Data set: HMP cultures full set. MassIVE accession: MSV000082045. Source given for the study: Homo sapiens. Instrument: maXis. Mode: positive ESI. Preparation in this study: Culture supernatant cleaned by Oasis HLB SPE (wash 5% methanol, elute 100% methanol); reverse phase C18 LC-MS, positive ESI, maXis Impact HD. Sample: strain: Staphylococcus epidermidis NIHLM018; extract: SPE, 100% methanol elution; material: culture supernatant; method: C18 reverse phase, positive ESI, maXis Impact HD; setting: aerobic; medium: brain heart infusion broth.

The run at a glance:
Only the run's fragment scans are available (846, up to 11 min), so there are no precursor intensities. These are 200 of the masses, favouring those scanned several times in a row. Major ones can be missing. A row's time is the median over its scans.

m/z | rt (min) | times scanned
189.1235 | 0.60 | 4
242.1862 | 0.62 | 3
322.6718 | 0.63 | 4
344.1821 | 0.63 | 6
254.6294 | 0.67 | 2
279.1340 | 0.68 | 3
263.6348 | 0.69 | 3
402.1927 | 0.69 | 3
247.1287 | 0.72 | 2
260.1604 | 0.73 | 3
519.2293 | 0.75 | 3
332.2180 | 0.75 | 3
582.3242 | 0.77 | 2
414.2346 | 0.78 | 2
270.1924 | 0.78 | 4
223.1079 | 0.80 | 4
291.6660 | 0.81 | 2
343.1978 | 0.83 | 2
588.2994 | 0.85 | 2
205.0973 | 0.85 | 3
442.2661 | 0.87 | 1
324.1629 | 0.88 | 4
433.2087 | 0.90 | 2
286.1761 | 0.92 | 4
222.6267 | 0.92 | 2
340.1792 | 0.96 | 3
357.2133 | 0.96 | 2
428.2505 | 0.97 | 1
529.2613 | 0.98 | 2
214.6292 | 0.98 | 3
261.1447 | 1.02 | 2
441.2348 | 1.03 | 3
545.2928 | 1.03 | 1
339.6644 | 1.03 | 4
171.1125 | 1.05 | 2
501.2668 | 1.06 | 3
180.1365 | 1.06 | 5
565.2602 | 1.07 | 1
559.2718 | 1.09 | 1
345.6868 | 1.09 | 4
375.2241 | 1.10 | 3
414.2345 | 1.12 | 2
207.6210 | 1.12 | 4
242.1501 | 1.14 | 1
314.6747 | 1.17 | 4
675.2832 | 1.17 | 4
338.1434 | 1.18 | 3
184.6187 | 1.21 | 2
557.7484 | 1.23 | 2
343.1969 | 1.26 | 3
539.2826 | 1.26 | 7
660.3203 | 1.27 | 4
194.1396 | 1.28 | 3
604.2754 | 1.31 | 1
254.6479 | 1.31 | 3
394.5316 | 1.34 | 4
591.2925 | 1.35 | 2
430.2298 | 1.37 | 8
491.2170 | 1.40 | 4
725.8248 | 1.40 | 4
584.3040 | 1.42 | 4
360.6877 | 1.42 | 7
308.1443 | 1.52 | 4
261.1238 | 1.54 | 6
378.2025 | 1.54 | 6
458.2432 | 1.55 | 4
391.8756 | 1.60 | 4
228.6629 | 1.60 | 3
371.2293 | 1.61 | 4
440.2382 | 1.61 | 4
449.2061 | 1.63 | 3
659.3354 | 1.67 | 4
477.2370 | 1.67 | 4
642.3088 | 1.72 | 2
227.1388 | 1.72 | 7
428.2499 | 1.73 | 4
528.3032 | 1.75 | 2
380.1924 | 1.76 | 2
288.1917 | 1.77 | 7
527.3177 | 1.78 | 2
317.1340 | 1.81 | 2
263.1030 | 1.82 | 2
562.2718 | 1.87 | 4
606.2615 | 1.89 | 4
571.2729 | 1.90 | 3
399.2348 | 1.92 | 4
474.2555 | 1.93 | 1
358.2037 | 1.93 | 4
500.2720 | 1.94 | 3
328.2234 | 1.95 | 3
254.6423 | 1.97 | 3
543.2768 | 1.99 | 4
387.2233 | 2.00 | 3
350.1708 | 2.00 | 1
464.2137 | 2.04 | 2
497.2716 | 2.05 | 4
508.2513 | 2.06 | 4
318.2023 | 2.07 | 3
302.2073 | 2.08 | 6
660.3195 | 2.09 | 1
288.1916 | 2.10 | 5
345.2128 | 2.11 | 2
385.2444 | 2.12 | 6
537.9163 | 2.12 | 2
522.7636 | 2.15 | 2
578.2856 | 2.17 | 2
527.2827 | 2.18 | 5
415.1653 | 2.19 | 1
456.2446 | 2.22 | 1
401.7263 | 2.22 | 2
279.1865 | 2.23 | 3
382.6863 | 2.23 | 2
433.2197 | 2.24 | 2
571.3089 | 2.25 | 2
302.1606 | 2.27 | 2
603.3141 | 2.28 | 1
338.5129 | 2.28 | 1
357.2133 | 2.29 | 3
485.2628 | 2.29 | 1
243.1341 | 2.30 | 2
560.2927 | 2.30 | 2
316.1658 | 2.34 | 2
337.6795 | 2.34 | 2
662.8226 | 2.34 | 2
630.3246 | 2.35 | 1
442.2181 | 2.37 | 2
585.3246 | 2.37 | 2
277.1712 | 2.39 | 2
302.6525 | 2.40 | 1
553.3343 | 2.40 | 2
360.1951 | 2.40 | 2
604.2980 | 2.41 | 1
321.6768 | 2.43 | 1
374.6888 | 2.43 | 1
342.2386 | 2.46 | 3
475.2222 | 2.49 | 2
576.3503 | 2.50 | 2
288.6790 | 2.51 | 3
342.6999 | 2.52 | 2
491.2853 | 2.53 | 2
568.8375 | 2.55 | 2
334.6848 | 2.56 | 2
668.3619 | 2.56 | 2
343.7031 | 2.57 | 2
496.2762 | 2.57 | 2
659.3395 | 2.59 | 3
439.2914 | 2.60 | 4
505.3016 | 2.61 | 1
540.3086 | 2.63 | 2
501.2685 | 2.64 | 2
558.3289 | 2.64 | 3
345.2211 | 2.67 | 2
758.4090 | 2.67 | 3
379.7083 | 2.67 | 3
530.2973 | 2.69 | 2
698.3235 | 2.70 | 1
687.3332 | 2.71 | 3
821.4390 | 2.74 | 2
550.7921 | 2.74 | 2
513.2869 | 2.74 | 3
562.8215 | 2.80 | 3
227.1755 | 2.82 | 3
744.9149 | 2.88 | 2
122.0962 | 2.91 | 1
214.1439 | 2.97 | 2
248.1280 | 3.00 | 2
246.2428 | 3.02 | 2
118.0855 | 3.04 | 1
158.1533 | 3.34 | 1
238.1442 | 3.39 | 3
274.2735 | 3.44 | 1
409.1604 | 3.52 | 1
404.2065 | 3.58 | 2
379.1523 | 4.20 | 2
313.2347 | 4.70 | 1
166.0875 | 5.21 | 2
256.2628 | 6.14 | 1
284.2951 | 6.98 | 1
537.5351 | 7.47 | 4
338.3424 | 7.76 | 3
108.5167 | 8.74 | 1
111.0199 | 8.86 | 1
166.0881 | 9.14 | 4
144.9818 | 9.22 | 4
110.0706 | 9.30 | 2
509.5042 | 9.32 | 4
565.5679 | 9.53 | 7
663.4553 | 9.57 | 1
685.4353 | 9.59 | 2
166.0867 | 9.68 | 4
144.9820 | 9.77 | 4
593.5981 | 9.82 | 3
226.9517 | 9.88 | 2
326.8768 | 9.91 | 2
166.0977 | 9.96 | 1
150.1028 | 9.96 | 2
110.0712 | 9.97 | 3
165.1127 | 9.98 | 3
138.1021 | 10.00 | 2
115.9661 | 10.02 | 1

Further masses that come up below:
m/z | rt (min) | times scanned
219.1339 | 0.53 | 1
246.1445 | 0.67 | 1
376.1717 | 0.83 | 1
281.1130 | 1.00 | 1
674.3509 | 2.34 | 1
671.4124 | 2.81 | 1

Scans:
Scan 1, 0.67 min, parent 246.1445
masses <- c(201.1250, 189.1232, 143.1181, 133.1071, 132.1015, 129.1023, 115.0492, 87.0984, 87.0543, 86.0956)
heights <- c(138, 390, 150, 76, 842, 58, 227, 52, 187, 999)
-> [M+H]+ of C10H19N3O4; a weak lead is Gly-Gly-Leu, CC(C)CC(NC(=O)CNC(=O)CN)C(=O)O or something close to it.
Peak formulas, by exact mass: 86.0956 = C5H12N+; 87.0543 = C3H7N2O+; 115.0492 = C4H7N2O2+; 129.1023 = C6H13N2O+; 132.1015 = C6H14NO2+; 143.1181 = C7H15N2O+; 189.1232 = C8H17N2O3+ (C2H3NO lost)

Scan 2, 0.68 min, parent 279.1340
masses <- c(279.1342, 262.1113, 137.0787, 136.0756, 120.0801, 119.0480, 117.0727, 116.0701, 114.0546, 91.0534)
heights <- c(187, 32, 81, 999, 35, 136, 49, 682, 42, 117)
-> [M+H]+, C14H18N2O4, NC(Cc1ccc(O)cc1)C(=O)N1CCCC1C(=O)O, tyrosyl-proline [level 2] Regioisomers cannot be ruled out by MS2.
Peak formulas, by exact mass: 91.0534 = C7H7+ benzyl/tropylium; 114.0546 = C5H8NO2+ (piece *N1CCCC1C(=O)O); 116.0701 = C5H10NO2+ (piece *N1CCCC1C(=O)O); 119.0480 = C8H7O+; 120.0801 = C8H10N+ phenylalanine immonium; 136.0756 = C8H10NO+ tyrosine immonium; 279.1342 = C14H19N2O4+ precursor

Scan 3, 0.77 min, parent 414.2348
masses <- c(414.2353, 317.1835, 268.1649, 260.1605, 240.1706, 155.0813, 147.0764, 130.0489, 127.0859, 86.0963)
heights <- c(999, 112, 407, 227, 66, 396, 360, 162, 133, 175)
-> [M+H]+ of C18H31N5O6; a weak lead is CC(C)CC(NC(=O)CNC(=O)C1CCCN1)C(=O)NC(CCC(N)=O)C(=O)O or something close to it. Class: Polypeptides.
Peak formulas, by exact mass: 86.0963 = C5H12N+; 127.0859 = C6H11N2O+; 130.0489 = C5H8NO3+; 147.0764 = C5H11N2O3+; 155.0813 = C7H11N2O2+; 240.1706 = C12H22N3O2+; 260.1605 = C11H22N3O4+; 268.1649 = C13H22N3O3+; 414.2353 = C18H32N5O6+ precursor
Possible structures for C18H31N5O6 [M+H]+ (probability): CC(C)CC(NC(=O)CNC(=O)C1CCCN1)C(=O)NC(CCC(N)=O)C(=O)O (23%); CCC(C)C(NC(=O)CNC(=O)C1CCCN1)C(=O)NC(CCC(N)=O)C(=O)O (in silico) (4%); none of these (73%)

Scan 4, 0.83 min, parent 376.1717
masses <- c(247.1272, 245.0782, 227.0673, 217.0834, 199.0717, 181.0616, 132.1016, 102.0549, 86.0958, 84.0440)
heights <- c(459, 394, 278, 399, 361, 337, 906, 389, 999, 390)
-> [M+H]+ of C15H25N3O8; a weak lead is Glu-Asp-Ile, CCC(C)C(NC(=O)C(CC(=O)O)NC(=O)C(N)CCC(=O)O)C(=O)O or something close to it.
Peak formulas, by exact mass: 84.0440 = C4H6NO+; 86.0958 = C5H12N+; 102.0549 = C4H8NO2+; 132.1016 = C6H14NO2+; 181.0616 = C8H9N2O3+; 199.0717 = C8H11N2O4+; 227.0673 = C9H11N2O5+; 245.0782 = C12H11N3O3+•; 247.1272 = C10H19N2O5+
Possible structures for C15H25N3O8 [M+H]+ (probability): Glu-Asp-Ile, CCC(C)C(NC(=O)C(CC(=O)O)NC(=O)C(N)CCC(=O)O)C(=O)O (28%); Glu-Asp-Leu, CC(C)CC(NC(=O)C(CC(=O)O)NC(=O)C(N)CCC(=O)O)C(=O)O (5%); none of these (67%)

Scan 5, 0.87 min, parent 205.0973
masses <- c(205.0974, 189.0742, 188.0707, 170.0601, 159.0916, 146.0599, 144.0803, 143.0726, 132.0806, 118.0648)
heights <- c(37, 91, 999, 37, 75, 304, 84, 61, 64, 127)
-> Level 2: Tryptophan | C11H12N2O2 | [M+H]+ | NC(Cc1c[nH]c2ccccc12)C(=O)O The spectrum does not separate it from O=C(O)CNCc1c[nH]c2ccccc12.
Peak formulas, by exact mass: 118.0648 = C8H8N+ (C3H5NO2 lost); 132.0806 = C9H10N+ (C2H3NO2 lost); 144.0803 = C10H10N+ (CH3NO2 lost); 146.0599 = C9H8NO+ (C2H5NO lost); 159.0916 = C10H11N2+ (CH2O2 lost); 170.0601 = C11H8NO+ (H2O + NH3 lost); 188.0707 = C11H10NO2+ (NH3 lost); 205.0974 = C11H13N2O2+ precursor

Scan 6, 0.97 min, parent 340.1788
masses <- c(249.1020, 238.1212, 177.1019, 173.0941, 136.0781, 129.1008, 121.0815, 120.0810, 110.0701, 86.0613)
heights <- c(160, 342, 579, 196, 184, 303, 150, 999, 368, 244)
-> [M+H]+ of C18H21N5O2; a weak lead is Alogliptin, Cn1c(=O)cc(N2CCCC(N)C2)n(Cc2ccccc2C#N)c1=O or something close to it. A better scan would help confirm this.
Peak formulas, by exact mass: 110.0701 = C5H8N3+; 120.0810 = C8H10N+; 173.0941 = C10H11N3+•; 177.1019 = C10H13N2O+; 238.1212 = C16H16NO+; 249.1020 = C16H13N2O+ (C2H9N3O lost)
Possible structures for C18H21N5O2 [M+H]+ (probability): Alogliptin, Cn1c(=O)cc(N2CCCC(N)C2)n(Cc2ccccc2C#N)c1=O (35%); none of these (65%)

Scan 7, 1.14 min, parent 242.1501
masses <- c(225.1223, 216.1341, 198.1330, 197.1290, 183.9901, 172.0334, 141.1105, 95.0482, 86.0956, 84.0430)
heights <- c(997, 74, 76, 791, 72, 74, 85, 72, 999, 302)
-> [M+H]+ of C11H19N3O3; a weak lead is CC(C)CC1NC(=O)C(CCC(N)=O)NC1=O or something close to it.
Peak formulas, by exact mass: 84.0430 = C4H6NO+; 86.0956 = C5H12N+; 95.0482 = C6H7O+; 197.1290 = C10H17N2O2+ (CH3NO lost); 216.1341 = C9H18N3O3+ (C2H2 lost); 225.1223 = C11H17N2O3+ (NH3 lost)

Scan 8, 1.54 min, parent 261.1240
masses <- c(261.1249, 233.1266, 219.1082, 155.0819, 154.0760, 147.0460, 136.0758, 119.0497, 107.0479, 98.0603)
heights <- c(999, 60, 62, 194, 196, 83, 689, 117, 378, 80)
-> C14H16N2O3, [M+H]+: cyclo(tyrosyl-prolyl) or an isomer (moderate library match). O=C1C(Cc2ccc(O)cc2)N=C(O)C2CCCN12.
Peak formulas, by exact mass: 98.0603 = C5H8NO+; 107.0479 = C7H7O+; 119.0497 = C8H7O+; 136.0758 = C8H10NO+; 155.0819 = C7H11N2O2+; 233.1266 = C13H17N2O2+ (CO lost); 261.1249 = C14H17N2O3+ precursor

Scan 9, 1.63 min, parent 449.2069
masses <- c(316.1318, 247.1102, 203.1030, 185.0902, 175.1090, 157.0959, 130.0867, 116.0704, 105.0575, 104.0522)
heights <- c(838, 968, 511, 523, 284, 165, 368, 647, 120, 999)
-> Likely CSCCC(NC(=O)C(NC(=O)C(N)C(C)O)C(C)O)C(=O)N1CCCC1C(=O)O or a close isomer (C18H32N4O7S, [M+H]+).
Peak formulas, by exact mass: 104.0522 = C4H10NS+; 116.0704 = C5H10NO2+; 130.0867 = C6H12NO2+; 157.0959 = C7H13N2O2+; 175.1090 = C10H13N3+•; 185.0902 = C8H13N2O3+; 203.1030 = C8H15N2O4+; 247.1102 = C10H19N2O3S+; 316.1318 = C13H22N3O4S+

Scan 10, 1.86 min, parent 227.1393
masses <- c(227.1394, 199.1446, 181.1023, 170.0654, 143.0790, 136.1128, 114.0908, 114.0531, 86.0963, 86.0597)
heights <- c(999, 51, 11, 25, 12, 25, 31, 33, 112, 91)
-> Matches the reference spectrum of cyclo(L-Leu-L-4-Hyp). Formula C11H18N2O3, ion [M+H]+, structure CC(C)CC1NC(=O)C2CC(O)CN2C1=O. Regioisomers cannot be ruled out by MS2.
Peak formulas, by exact mass: 86.0597 = C4H8NO+; 86.0963 = C5H12N+; 114.0908 = C6H12NO+; 136.1128 = C9H14N+ (C2H5NO3 lost); 199.1446 = C10H19N2O2+ (CO lost); 227.1394 = C11H19N2O3+ precursor

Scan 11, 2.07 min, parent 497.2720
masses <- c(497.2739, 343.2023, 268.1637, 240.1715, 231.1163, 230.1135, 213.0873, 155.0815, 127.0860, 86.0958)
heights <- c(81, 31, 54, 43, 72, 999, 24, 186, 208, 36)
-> [M+H]+ of C22H36N6O7; a weak lead is CCC(C)C(NC(=O)C1CCCN1C(=O)CN)C(=O)N1CCCC1C(=O)NC(CC(N)=O)C(=O)O or something close to it.
Peak formulas, by exact mass: 127.0860 = C6H11N2O+; 155.0815 = C7H11N2O2+; 230.1135 = C9H16N3O4+; 268.1637 = C13H22N3O3+; 497.2739 = C22H37N6O7+ precursor

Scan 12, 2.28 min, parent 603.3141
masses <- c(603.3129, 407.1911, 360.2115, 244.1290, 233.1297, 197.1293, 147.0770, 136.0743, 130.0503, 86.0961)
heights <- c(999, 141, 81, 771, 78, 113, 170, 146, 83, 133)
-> Likely CC(C)C(N)C(=O)N1CCCC1C(=O)NC(Cc1ccc(O)cc1)C(=O)N1CCCC1C(=O)NC(CCC(N)=O)C(=O)O or a close isomer (C29H42N6O8, [M+H]+).
Peak formulas, by exact mass: 86.0961 = C5H12N+; 130.0503 = C5H8NO3+; 147.0770 = C5H11N2O3+; 197.1293 = C10H17N2O2+; 244.1290 = C10H18N3O4+; 360.2115 = C16H30N3O6+; 407.1911 = C19H27N4O6+; 603.3129 = C29H43N6O8+ precursor

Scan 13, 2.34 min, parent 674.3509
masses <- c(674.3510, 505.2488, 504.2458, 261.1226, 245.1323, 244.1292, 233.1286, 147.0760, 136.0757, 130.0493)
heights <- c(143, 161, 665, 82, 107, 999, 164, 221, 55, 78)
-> [M+H]+ of C32H47N7O9; a weak lead is CC(N)C(=O)NC(C(=O)N1CCCC1C(=O)NC(Cc1ccc(O)cc1)C(=O)N1CCCC1C(=O)NC(CCC(N)=O)C(=O)O)C(C)C or something close to it.
Peak formulas, by exact mass: 130.0493 = C5H8NO3+; 136.0757 = C8H10NO+; 147.0760 = C5H11N2O3+; 233.1286 = C13H17N2O2+; 261.1226 = C14H17N2O3+; 674.3510 = C32H48N7O9+ precursor

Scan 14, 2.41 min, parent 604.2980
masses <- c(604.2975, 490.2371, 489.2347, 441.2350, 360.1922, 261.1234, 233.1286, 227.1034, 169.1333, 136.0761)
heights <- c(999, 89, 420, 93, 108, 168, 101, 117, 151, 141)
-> Likely beta-casochemotide-1, CC(C)C(NC(=O)C1CCCN1C(=O)C(N)Cc1ccc(O)cc1)C(=O)NC(CCC(=O)O)C(=O)N1CCCC1C(=O)O or a close isomer (C29H41N5O9, [M+H]+).
Peak formulas, by exact mass: 136.0761 = C8H10NO+; 169.1333 = C9H17N2O+; 227.1034 = C10H15N2O4+; 233.1286 = C13H17N2O2+; 261.1234 = C14H17N2O3+; 489.2347 = C24H33N4O7+; 604.2975 = C29H42N5O9+ precursor

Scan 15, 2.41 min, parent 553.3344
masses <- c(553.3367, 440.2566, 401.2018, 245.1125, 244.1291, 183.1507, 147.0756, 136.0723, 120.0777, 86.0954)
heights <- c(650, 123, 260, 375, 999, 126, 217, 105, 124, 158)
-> [M+H]+ of C26H44N6O7; a weak lead is CC(C)CC(N)C(=O)N1CCCC1C(=O)NC(C(=O)N1CCCC1C(=O)NC(CCC(N)=O)C(=O)O)C(C)C or something close to it.
Peak formulas, by exact mass: 86.0954 = C5H12N+; 147.0756 = C5H11N2O3+; 244.1291 = C10H18N3O4+; 401.2018 = C17H29N4O7+; 553.3367 = C26H45N6O7+ precursor

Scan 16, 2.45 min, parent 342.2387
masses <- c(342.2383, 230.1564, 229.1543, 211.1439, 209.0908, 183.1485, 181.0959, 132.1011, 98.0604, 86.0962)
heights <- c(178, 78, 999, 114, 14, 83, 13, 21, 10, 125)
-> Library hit: diprotin A; C17H31N3O4; [M+H]+; C(=O)(C(N)C(C)CC)N1CCCC1C(=O)NC(C(=O)O)C(C)CC. No standard was run, so an isomer is possible.
Peak formulas, by exact mass: 86.0962 = C5H12N+; 98.0604 = C5H8NO+; 132.1011 = C6H14NO2+; 183.1485 = C10H19N2O+; 211.1439 = C11H19N2O2+; 229.1543 = C11H21N2O3+; 342.2383 = C17H32N3O4+ precursor

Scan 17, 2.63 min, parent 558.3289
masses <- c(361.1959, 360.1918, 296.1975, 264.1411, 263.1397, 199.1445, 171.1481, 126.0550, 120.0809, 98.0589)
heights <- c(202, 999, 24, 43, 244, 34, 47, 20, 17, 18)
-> Likely CC(C)C(N)C(=O)NC(C(=O)N1CCCC1C(=O)N1CCCC1C(=O)NC(Cc1ccccc1)C(=O)O)C(C)C or a close isomer (C29H43N5O6, [M+H]+).
Peak formulas, by exact mass: 171.1481 = C9H19N2O+; 263.1397 = C14H19N2O3+; 360.1918 = C19H26N3O4+

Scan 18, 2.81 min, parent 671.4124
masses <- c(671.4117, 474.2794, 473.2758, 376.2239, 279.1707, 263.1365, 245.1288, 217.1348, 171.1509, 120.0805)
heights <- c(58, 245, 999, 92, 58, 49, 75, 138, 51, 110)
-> [M+H]+ of C35H54N6O7; a weak lead is CC(C)CC(NC(=O)C(Cc1ccccc1)NC(=O)C1CCCN1C(=O)C1CCCN1C(=O)C(NC(=O)C(N)C(C)C)C(C)C)C(=O)O or something close to it. Class: Polypeptides.
Peak formulas, by exact mass: 120.0805 = C8H10N+; 245.1288 = C14H17N2O2+; 279.1707 = C15H23N2O3+; 473.2758 = C25H37N4O5+; 671.4117 = C35H55N6O7+ precursor

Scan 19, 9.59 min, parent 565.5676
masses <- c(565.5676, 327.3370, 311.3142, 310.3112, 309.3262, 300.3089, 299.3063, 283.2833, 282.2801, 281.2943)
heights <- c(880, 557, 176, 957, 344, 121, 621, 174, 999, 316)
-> Likely N-[2-(hexadecanoylamino)ethyl]octadecanamide, CCCCCCCCCCCCCCCCCC(=O)NCCNC(=O)CCCCCCCCCCCCCCC or a close isomer (C36H72N2O2, [M+H]+).
Peak formulas, by exact mass: 281.2943 = C18H37N2+; 282.2801 = C18H36NO+; 299.3063 = C18H39N2O+; 309.3262 = C20H41N2+; 310.3112 = C20H40NO+; 327.3370 = C20H43N2O+; 565.5676 = C36H73N2O2+ precursor

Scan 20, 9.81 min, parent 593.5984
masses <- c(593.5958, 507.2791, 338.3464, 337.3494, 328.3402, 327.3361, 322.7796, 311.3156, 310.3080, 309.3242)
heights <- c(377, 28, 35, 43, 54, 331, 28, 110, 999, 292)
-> Likely CCCCCCCCCCCCCCCCCC(=O)NCCNC(=O)CCCCCCCCCCCCCCCCC or a close isomer (C38H76N2O2, [M+H]+).
Peak formulas, by exact mass: 309.3242 = C20H41N2+; 310.3080 = C20H40NO+; 327.3361 = C20H43N2O+; 593.5958 = C38H77N2O2+ precursor

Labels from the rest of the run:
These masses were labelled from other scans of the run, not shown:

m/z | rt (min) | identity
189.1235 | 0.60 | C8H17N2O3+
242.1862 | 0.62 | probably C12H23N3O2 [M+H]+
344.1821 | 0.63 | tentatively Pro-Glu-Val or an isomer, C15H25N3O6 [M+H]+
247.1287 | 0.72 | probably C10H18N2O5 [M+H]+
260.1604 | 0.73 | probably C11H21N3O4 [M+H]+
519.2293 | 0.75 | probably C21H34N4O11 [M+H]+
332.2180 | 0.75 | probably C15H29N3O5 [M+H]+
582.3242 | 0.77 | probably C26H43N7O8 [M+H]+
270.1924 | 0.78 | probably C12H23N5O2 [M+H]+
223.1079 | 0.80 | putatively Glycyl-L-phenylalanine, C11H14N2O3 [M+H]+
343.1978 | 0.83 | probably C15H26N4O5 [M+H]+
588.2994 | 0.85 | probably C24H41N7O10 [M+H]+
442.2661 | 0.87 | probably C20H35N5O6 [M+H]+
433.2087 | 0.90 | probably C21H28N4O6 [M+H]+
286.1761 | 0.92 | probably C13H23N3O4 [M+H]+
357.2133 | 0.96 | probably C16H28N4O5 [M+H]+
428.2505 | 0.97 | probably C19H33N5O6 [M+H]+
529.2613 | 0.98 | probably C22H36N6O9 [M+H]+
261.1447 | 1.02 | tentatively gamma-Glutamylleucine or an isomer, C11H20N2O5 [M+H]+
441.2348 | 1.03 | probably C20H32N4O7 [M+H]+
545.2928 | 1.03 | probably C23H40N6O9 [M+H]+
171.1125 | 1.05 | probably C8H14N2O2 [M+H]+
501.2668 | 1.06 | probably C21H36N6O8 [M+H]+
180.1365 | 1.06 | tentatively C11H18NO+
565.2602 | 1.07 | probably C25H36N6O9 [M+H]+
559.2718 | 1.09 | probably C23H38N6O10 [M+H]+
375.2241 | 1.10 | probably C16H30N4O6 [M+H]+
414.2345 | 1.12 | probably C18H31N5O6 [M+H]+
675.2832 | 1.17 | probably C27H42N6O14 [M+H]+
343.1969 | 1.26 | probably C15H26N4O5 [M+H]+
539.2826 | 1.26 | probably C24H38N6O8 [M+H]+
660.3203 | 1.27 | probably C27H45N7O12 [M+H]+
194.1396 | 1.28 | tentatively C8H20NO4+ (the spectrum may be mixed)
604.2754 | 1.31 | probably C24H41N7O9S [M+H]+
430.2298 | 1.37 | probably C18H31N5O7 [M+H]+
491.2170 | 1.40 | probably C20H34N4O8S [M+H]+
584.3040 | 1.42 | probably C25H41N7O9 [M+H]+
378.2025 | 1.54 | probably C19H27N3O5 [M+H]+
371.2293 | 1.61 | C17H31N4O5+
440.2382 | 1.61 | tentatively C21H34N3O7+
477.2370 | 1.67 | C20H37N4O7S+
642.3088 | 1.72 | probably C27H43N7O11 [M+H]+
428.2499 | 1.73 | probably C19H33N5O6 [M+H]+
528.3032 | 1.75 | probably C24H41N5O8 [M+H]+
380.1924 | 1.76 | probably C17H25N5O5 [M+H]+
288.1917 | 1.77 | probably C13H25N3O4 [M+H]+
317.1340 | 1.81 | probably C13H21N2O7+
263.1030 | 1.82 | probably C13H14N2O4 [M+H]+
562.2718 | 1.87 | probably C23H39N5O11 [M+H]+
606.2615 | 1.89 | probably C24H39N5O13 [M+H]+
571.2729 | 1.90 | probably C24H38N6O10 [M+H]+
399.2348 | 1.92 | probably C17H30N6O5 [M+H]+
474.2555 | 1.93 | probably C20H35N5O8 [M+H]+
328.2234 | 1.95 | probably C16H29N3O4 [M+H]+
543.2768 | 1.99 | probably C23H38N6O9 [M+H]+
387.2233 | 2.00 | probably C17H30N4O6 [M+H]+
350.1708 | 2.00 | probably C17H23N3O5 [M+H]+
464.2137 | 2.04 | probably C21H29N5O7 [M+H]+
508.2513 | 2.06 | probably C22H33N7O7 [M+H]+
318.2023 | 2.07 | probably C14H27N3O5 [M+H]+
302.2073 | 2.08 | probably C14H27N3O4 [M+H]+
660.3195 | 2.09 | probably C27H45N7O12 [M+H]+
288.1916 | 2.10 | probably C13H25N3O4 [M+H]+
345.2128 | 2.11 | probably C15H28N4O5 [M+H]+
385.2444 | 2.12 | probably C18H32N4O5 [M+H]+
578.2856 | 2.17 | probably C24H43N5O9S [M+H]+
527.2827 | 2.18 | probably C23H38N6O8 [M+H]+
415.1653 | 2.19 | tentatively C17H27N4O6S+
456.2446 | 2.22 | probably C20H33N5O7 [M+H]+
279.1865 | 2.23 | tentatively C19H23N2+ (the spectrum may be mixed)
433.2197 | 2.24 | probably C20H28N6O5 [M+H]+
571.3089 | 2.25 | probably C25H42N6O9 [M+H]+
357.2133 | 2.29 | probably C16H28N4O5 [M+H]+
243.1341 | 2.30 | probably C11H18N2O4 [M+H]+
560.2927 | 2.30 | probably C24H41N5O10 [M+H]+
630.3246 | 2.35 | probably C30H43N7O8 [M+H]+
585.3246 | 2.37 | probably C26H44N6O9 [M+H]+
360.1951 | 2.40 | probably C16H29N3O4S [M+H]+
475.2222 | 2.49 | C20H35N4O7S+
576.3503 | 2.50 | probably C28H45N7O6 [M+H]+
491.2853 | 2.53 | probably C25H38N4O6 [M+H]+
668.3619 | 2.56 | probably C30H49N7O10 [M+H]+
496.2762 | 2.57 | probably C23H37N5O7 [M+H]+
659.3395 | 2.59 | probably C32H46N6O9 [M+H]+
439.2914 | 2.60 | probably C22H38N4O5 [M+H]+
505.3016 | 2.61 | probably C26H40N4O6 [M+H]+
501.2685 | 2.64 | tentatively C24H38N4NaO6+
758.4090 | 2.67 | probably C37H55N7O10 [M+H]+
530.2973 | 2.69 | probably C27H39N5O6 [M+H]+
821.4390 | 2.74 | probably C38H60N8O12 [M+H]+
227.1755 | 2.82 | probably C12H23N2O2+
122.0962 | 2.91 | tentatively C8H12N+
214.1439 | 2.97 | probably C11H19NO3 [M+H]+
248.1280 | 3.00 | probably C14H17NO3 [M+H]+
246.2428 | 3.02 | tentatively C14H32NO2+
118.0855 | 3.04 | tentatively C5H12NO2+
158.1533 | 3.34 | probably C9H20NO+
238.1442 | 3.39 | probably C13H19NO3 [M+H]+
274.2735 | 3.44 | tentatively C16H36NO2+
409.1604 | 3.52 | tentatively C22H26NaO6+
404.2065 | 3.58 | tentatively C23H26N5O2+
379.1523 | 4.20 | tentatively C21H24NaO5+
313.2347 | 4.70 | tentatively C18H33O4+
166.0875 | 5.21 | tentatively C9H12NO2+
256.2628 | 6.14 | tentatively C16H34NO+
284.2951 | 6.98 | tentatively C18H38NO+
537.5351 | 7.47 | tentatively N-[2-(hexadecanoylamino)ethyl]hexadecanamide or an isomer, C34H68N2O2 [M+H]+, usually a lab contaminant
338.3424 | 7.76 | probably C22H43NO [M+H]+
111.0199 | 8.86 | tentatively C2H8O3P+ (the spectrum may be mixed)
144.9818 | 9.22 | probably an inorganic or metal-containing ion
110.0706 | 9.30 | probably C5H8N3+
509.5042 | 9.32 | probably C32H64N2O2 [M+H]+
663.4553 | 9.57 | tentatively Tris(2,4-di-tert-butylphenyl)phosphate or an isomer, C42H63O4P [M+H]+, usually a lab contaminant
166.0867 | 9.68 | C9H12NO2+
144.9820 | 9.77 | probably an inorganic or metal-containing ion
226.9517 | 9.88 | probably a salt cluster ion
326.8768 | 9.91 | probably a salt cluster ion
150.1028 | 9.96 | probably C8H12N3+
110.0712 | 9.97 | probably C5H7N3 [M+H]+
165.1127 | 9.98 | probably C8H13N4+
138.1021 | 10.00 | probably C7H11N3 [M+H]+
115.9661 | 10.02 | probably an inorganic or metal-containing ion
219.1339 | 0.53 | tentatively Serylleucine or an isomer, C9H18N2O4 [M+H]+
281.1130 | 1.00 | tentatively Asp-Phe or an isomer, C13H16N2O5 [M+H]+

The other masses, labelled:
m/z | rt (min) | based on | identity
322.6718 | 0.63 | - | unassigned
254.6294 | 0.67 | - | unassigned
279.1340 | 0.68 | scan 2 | putatively tyrosyl-proline, C14H18N2O4 [M+H]+
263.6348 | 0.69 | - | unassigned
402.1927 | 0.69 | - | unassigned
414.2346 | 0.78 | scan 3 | tentatively CC(C)CC(NC(=O)CNC(=O)C1CCCN1)C(=O)NC(CCC(N)=O)C(=O)O or an isomer, C18H31N5O6 [M+H]+
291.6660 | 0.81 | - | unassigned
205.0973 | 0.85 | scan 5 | putatively Tryptophan or an isomer, C11H12N2O2 [M+H]+
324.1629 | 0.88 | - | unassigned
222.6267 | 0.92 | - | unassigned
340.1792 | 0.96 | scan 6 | tentatively Alogliptin or an isomer, C18H21N5O2 [M+H]+
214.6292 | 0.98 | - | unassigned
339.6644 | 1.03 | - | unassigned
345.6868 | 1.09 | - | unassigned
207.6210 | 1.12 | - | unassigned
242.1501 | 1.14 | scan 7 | tentatively CC(C)CC1NC(=O)C(CCC(N)=O)NC1=O or an isomer, C11H19N3O3 [M+H]+
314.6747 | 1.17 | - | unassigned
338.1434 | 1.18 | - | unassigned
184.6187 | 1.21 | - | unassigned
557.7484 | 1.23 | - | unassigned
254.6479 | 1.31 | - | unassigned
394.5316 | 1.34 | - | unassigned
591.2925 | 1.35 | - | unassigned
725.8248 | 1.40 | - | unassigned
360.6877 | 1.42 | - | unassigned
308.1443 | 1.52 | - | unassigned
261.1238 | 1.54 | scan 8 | tentatively cyclo(tyrosyl-prolyl) or an isomer, C14H16N2O3 [M+H]+
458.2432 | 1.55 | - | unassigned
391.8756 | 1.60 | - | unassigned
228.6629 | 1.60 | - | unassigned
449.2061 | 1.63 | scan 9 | likely CSCCC(NC(=O)C(NC(=O)C(N)C(C)O)C(C)O)C(=O)N1CCCC1C(=O)O or an isomer, C18H32N4O7S [M+H]+
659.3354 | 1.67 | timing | probably [M+NH4]+ of the molecule that gives 642.3088 (C27H43N7O11)
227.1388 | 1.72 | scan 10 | putatively cyclo(L-Leu-L-4-Hyp) or an isomer, C11H18N2O3 [M+H]+
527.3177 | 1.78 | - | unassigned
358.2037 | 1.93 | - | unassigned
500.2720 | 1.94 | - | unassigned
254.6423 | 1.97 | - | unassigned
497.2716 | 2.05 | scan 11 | tentatively CCC(C)C(NC(=O)C1CCCN1C(=O)CN)C(=O)N1CCCC1C(=O)NC(CC(N)=O)C(=O)O or an isomer, C22H36N6O7 [M+H]+
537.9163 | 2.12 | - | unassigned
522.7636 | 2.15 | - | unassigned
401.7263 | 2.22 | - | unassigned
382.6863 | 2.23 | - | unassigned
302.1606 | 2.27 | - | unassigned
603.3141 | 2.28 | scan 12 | likely CC(C)C(N)C(=O)N1CCCC1C(=O)NC(Cc1ccc(O)cc1)C(=O)N1CCCC1C(=O)NC(CCC(N)=O)C(=O)O or an isomer, C29H42N6O8 [M+H]+
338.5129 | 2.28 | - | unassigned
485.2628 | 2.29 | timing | probably [2M+H]+ of the molecule that gives 243.1341 (C11H18N2O4)
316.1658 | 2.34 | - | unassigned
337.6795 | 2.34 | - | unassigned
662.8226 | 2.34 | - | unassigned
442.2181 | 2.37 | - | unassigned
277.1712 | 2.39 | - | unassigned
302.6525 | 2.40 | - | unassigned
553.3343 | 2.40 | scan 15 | tentatively CC(C)CC(N)C(=O)N1CCCC1C(=O)NC(C(=O)N1CCCC1C(=O)NC(CCC(N)=O)C(=O)O)C(C)C or an isomer, C26H44N6O7 [M+H]+
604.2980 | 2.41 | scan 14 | likely beta-casochemotide-1 or an isomer, C29H41N5O9 [M+H]+
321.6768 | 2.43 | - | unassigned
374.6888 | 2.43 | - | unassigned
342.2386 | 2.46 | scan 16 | putatively diprotin A or an isomer, C17H31N3O4 [M+H]+
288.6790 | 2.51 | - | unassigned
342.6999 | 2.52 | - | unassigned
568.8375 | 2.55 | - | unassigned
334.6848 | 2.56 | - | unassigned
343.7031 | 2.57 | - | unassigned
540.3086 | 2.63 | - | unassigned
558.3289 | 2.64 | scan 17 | likely CC(C)C(N)C(=O)NC(C(=O)N1CCCC1C(=O)N1CCCC1C(=O)NC(Cc1ccccc1)C(=O)O)C(C)C or an isomer, C29H43N5O6 [M+H]+
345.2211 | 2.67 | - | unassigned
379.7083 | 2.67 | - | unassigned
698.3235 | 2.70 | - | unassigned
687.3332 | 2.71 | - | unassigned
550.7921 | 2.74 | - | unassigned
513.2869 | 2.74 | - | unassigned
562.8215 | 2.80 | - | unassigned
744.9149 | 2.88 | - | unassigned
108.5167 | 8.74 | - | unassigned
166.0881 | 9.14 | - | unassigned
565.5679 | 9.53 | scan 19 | likely N-[2-(hexadecanoylamino)ethyl]octadecanamide or an isomer, C36H72N2O2 [M+H]+, usually a lab contaminant
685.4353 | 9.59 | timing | probably [M+Na]+ of the molecule that gives 663.4553 (tentatively Tris(2,4-di-tert-butylphenyl)phosphate or an isomer), usually a lab contaminant
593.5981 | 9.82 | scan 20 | likely CCCCCCCCCCCCCCCCCC(=O)NCCNC(=O)CCCCCCCCCCCCCCCCC or an isomer, C38H76N2O2 [M+H]+, usually a lab contaminant
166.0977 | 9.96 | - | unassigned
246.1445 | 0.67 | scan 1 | tentatively Gly-Gly-Leu or an isomer, C10H19N3O4 [M+H]+
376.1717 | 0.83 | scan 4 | tentatively Glu-Asp-Ile or an isomer, C15H25N3O8 [M+H]+
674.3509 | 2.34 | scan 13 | tentatively CC(N)C(=O)NC(C(=O)N1CCCC1C(=O)NC(Cc1ccc(O)cc1)C(=O)N1CCCC1C(=O)NC(CCC(N)=O)C(=O)O)C(C)C or an isomer, C32H47N7O9 [M+H]+
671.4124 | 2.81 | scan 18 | tentatively CC(C)CC(NC(=O)C(Cc1ccccc1)NC(=O)C1CCCN1C(=O)C1CCCN1C(=O)C(NC(=O)C(N)C(C)C)C(C)C)C(=O)O or an isomer, C35H54N6O7 [M+H]+

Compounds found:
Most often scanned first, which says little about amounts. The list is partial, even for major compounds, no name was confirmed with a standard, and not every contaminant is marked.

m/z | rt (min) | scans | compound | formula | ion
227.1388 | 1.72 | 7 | putatively cyclo(L-Leu-L-4-Hyp) or an isomer | C11H18N2O3 | [M+H]+
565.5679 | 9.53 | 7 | likely N-[2-(hexadecanoylamino)ethyl]octadecanamide or an isomer, usually a lab contaminant | C36H72N2O2 | [M+H]+
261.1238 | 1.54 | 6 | tentatively cyclo(tyrosyl-prolyl) or an isomer | C14H16N2O3 | [M+H]+
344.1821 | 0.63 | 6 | tentatively Pro-Glu-Val or an isomer | C15H25N3O6 | [M+H]+
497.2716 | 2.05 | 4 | tentatively CCC(C)C(NC(=O)C1CCCN1C(=O)CN)C(=O)N1CCCC1C(=O)NC(CC(N)=O)C(=O)O or an isomer | C22H36N6O7 | [M+H]+
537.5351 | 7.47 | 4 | tentatively N-[2-(hexadecanoylamino)ethyl]hexadecanamide or an isomer, usually a lab contaminant | C34H68N2O2 | [M+H]+
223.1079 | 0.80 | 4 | putatively Glycyl-L-phenylalanine | C11H14N2O3 | [M+H]+
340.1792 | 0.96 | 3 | tentatively Alogliptin or an isomer | C18H21N5O2 | [M+H]+
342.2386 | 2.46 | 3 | putatively diprotin A or an isomer | C17H31N3O4 | [M+H]+
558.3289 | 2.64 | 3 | likely CC(C)C(N)C(=O)NC(C(=O)N1CCCC1C(=O)N1CCCC1C(=O)NC(Cc1ccccc1)C(=O)O)C(C)C or an isomer | C29H43N5O6 | [M+H]+
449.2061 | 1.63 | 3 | likely CSCCC(NC(=O)C(NC(=O)C(N)C(C)O)C(C)O)C(=O)N1CCCC1C(=O)O or an isomer | C18H32N4O7S | [M+H]+
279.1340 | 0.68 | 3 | putatively tyrosyl-proline | C14H18N2O4 | [M+H]+
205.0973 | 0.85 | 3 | putatively Tryptophan or an isomer | C11H12N2O2 | [M+H]+
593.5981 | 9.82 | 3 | likely CCCCCCCCCCCCCCCCCC(=O)NCCNC(=O)CCCCCCCCCCCCCCCCC or an isomer, usually a lab contaminant | C38H76N2O2 | [M+H]+
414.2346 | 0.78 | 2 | tentatively CC(C)CC(NC(=O)CNC(=O)C1CCCN1)C(=O)NC(CCC(N)=O)C(=O)O or an isomer | C18H31N5O6 | [M+H]+
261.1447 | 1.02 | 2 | tentatively gamma-Glutamylleucine or an isomer | C11H20N2O5 | [M+H]+
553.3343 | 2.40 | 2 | tentatively CC(C)CC(N)C(=O)N1CCCC1C(=O)NC(C(=O)N1CCCC1C(=O)NC(CCC(N)=O)C(=O)O)C(C)C or an isomer | C26H44N6O7 | [M+H]+
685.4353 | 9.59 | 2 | tentatively Tris(2,4-di-tert-butylphenyl)phosphate or an isomer, usually a lab contaminant | C42H63O4P | probably [M+Na]+
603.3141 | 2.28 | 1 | likely CC(C)C(N)C(=O)N1CCCC1C(=O)NC(Cc1ccc(O)cc1)C(=O)N1CCCC1C(=O)NC(CCC(N)=O)C(=O)O or an isomer | C29H42N6O8 | [M+H]+
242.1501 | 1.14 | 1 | tentatively CC(C)CC1NC(=O)C(CCC(N)=O)NC1=O or an isomer | C11H19N3O3 | [M+H]+
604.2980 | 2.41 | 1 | likely beta-casochemotide-1 or an isomer | C29H41N5O9 | [M+H]+
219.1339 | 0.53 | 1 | tentatively Serylleucine or an isomer | C9H18N2O4 | [M+H]+
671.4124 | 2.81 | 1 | tentatively CC(C)CC(NC(=O)C(Cc1ccccc1)NC(=O)C1CCCN1C(=O)C1CCCN1C(=O)C(NC(=O)C(N)C(C)C)C(C)C)C(=O)O or an isomer | C35H54N6O7 | [M+H]+
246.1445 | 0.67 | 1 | tentatively Gly-Gly-Leu or an isomer | C10H19N3O4 | [M+H]+
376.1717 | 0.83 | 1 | tentatively Glu-Asp-Ile or an isomer | C15H25N3O8 | [M+H]+
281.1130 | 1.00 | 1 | tentatively Asp-Phe or an isomer | C13H16N2O5 | [M+H]+
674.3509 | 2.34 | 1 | tentatively CC(N)C(=O)NC(C(=O)N1CCCC1C(=O)NC(Cc1ccc(O)cc1)C(=O)N1CCCC1C(=O)NC(CCC(N)=O)C(=O)O)C(C)C or an isomer | C32H47N7O9 | [M+H]+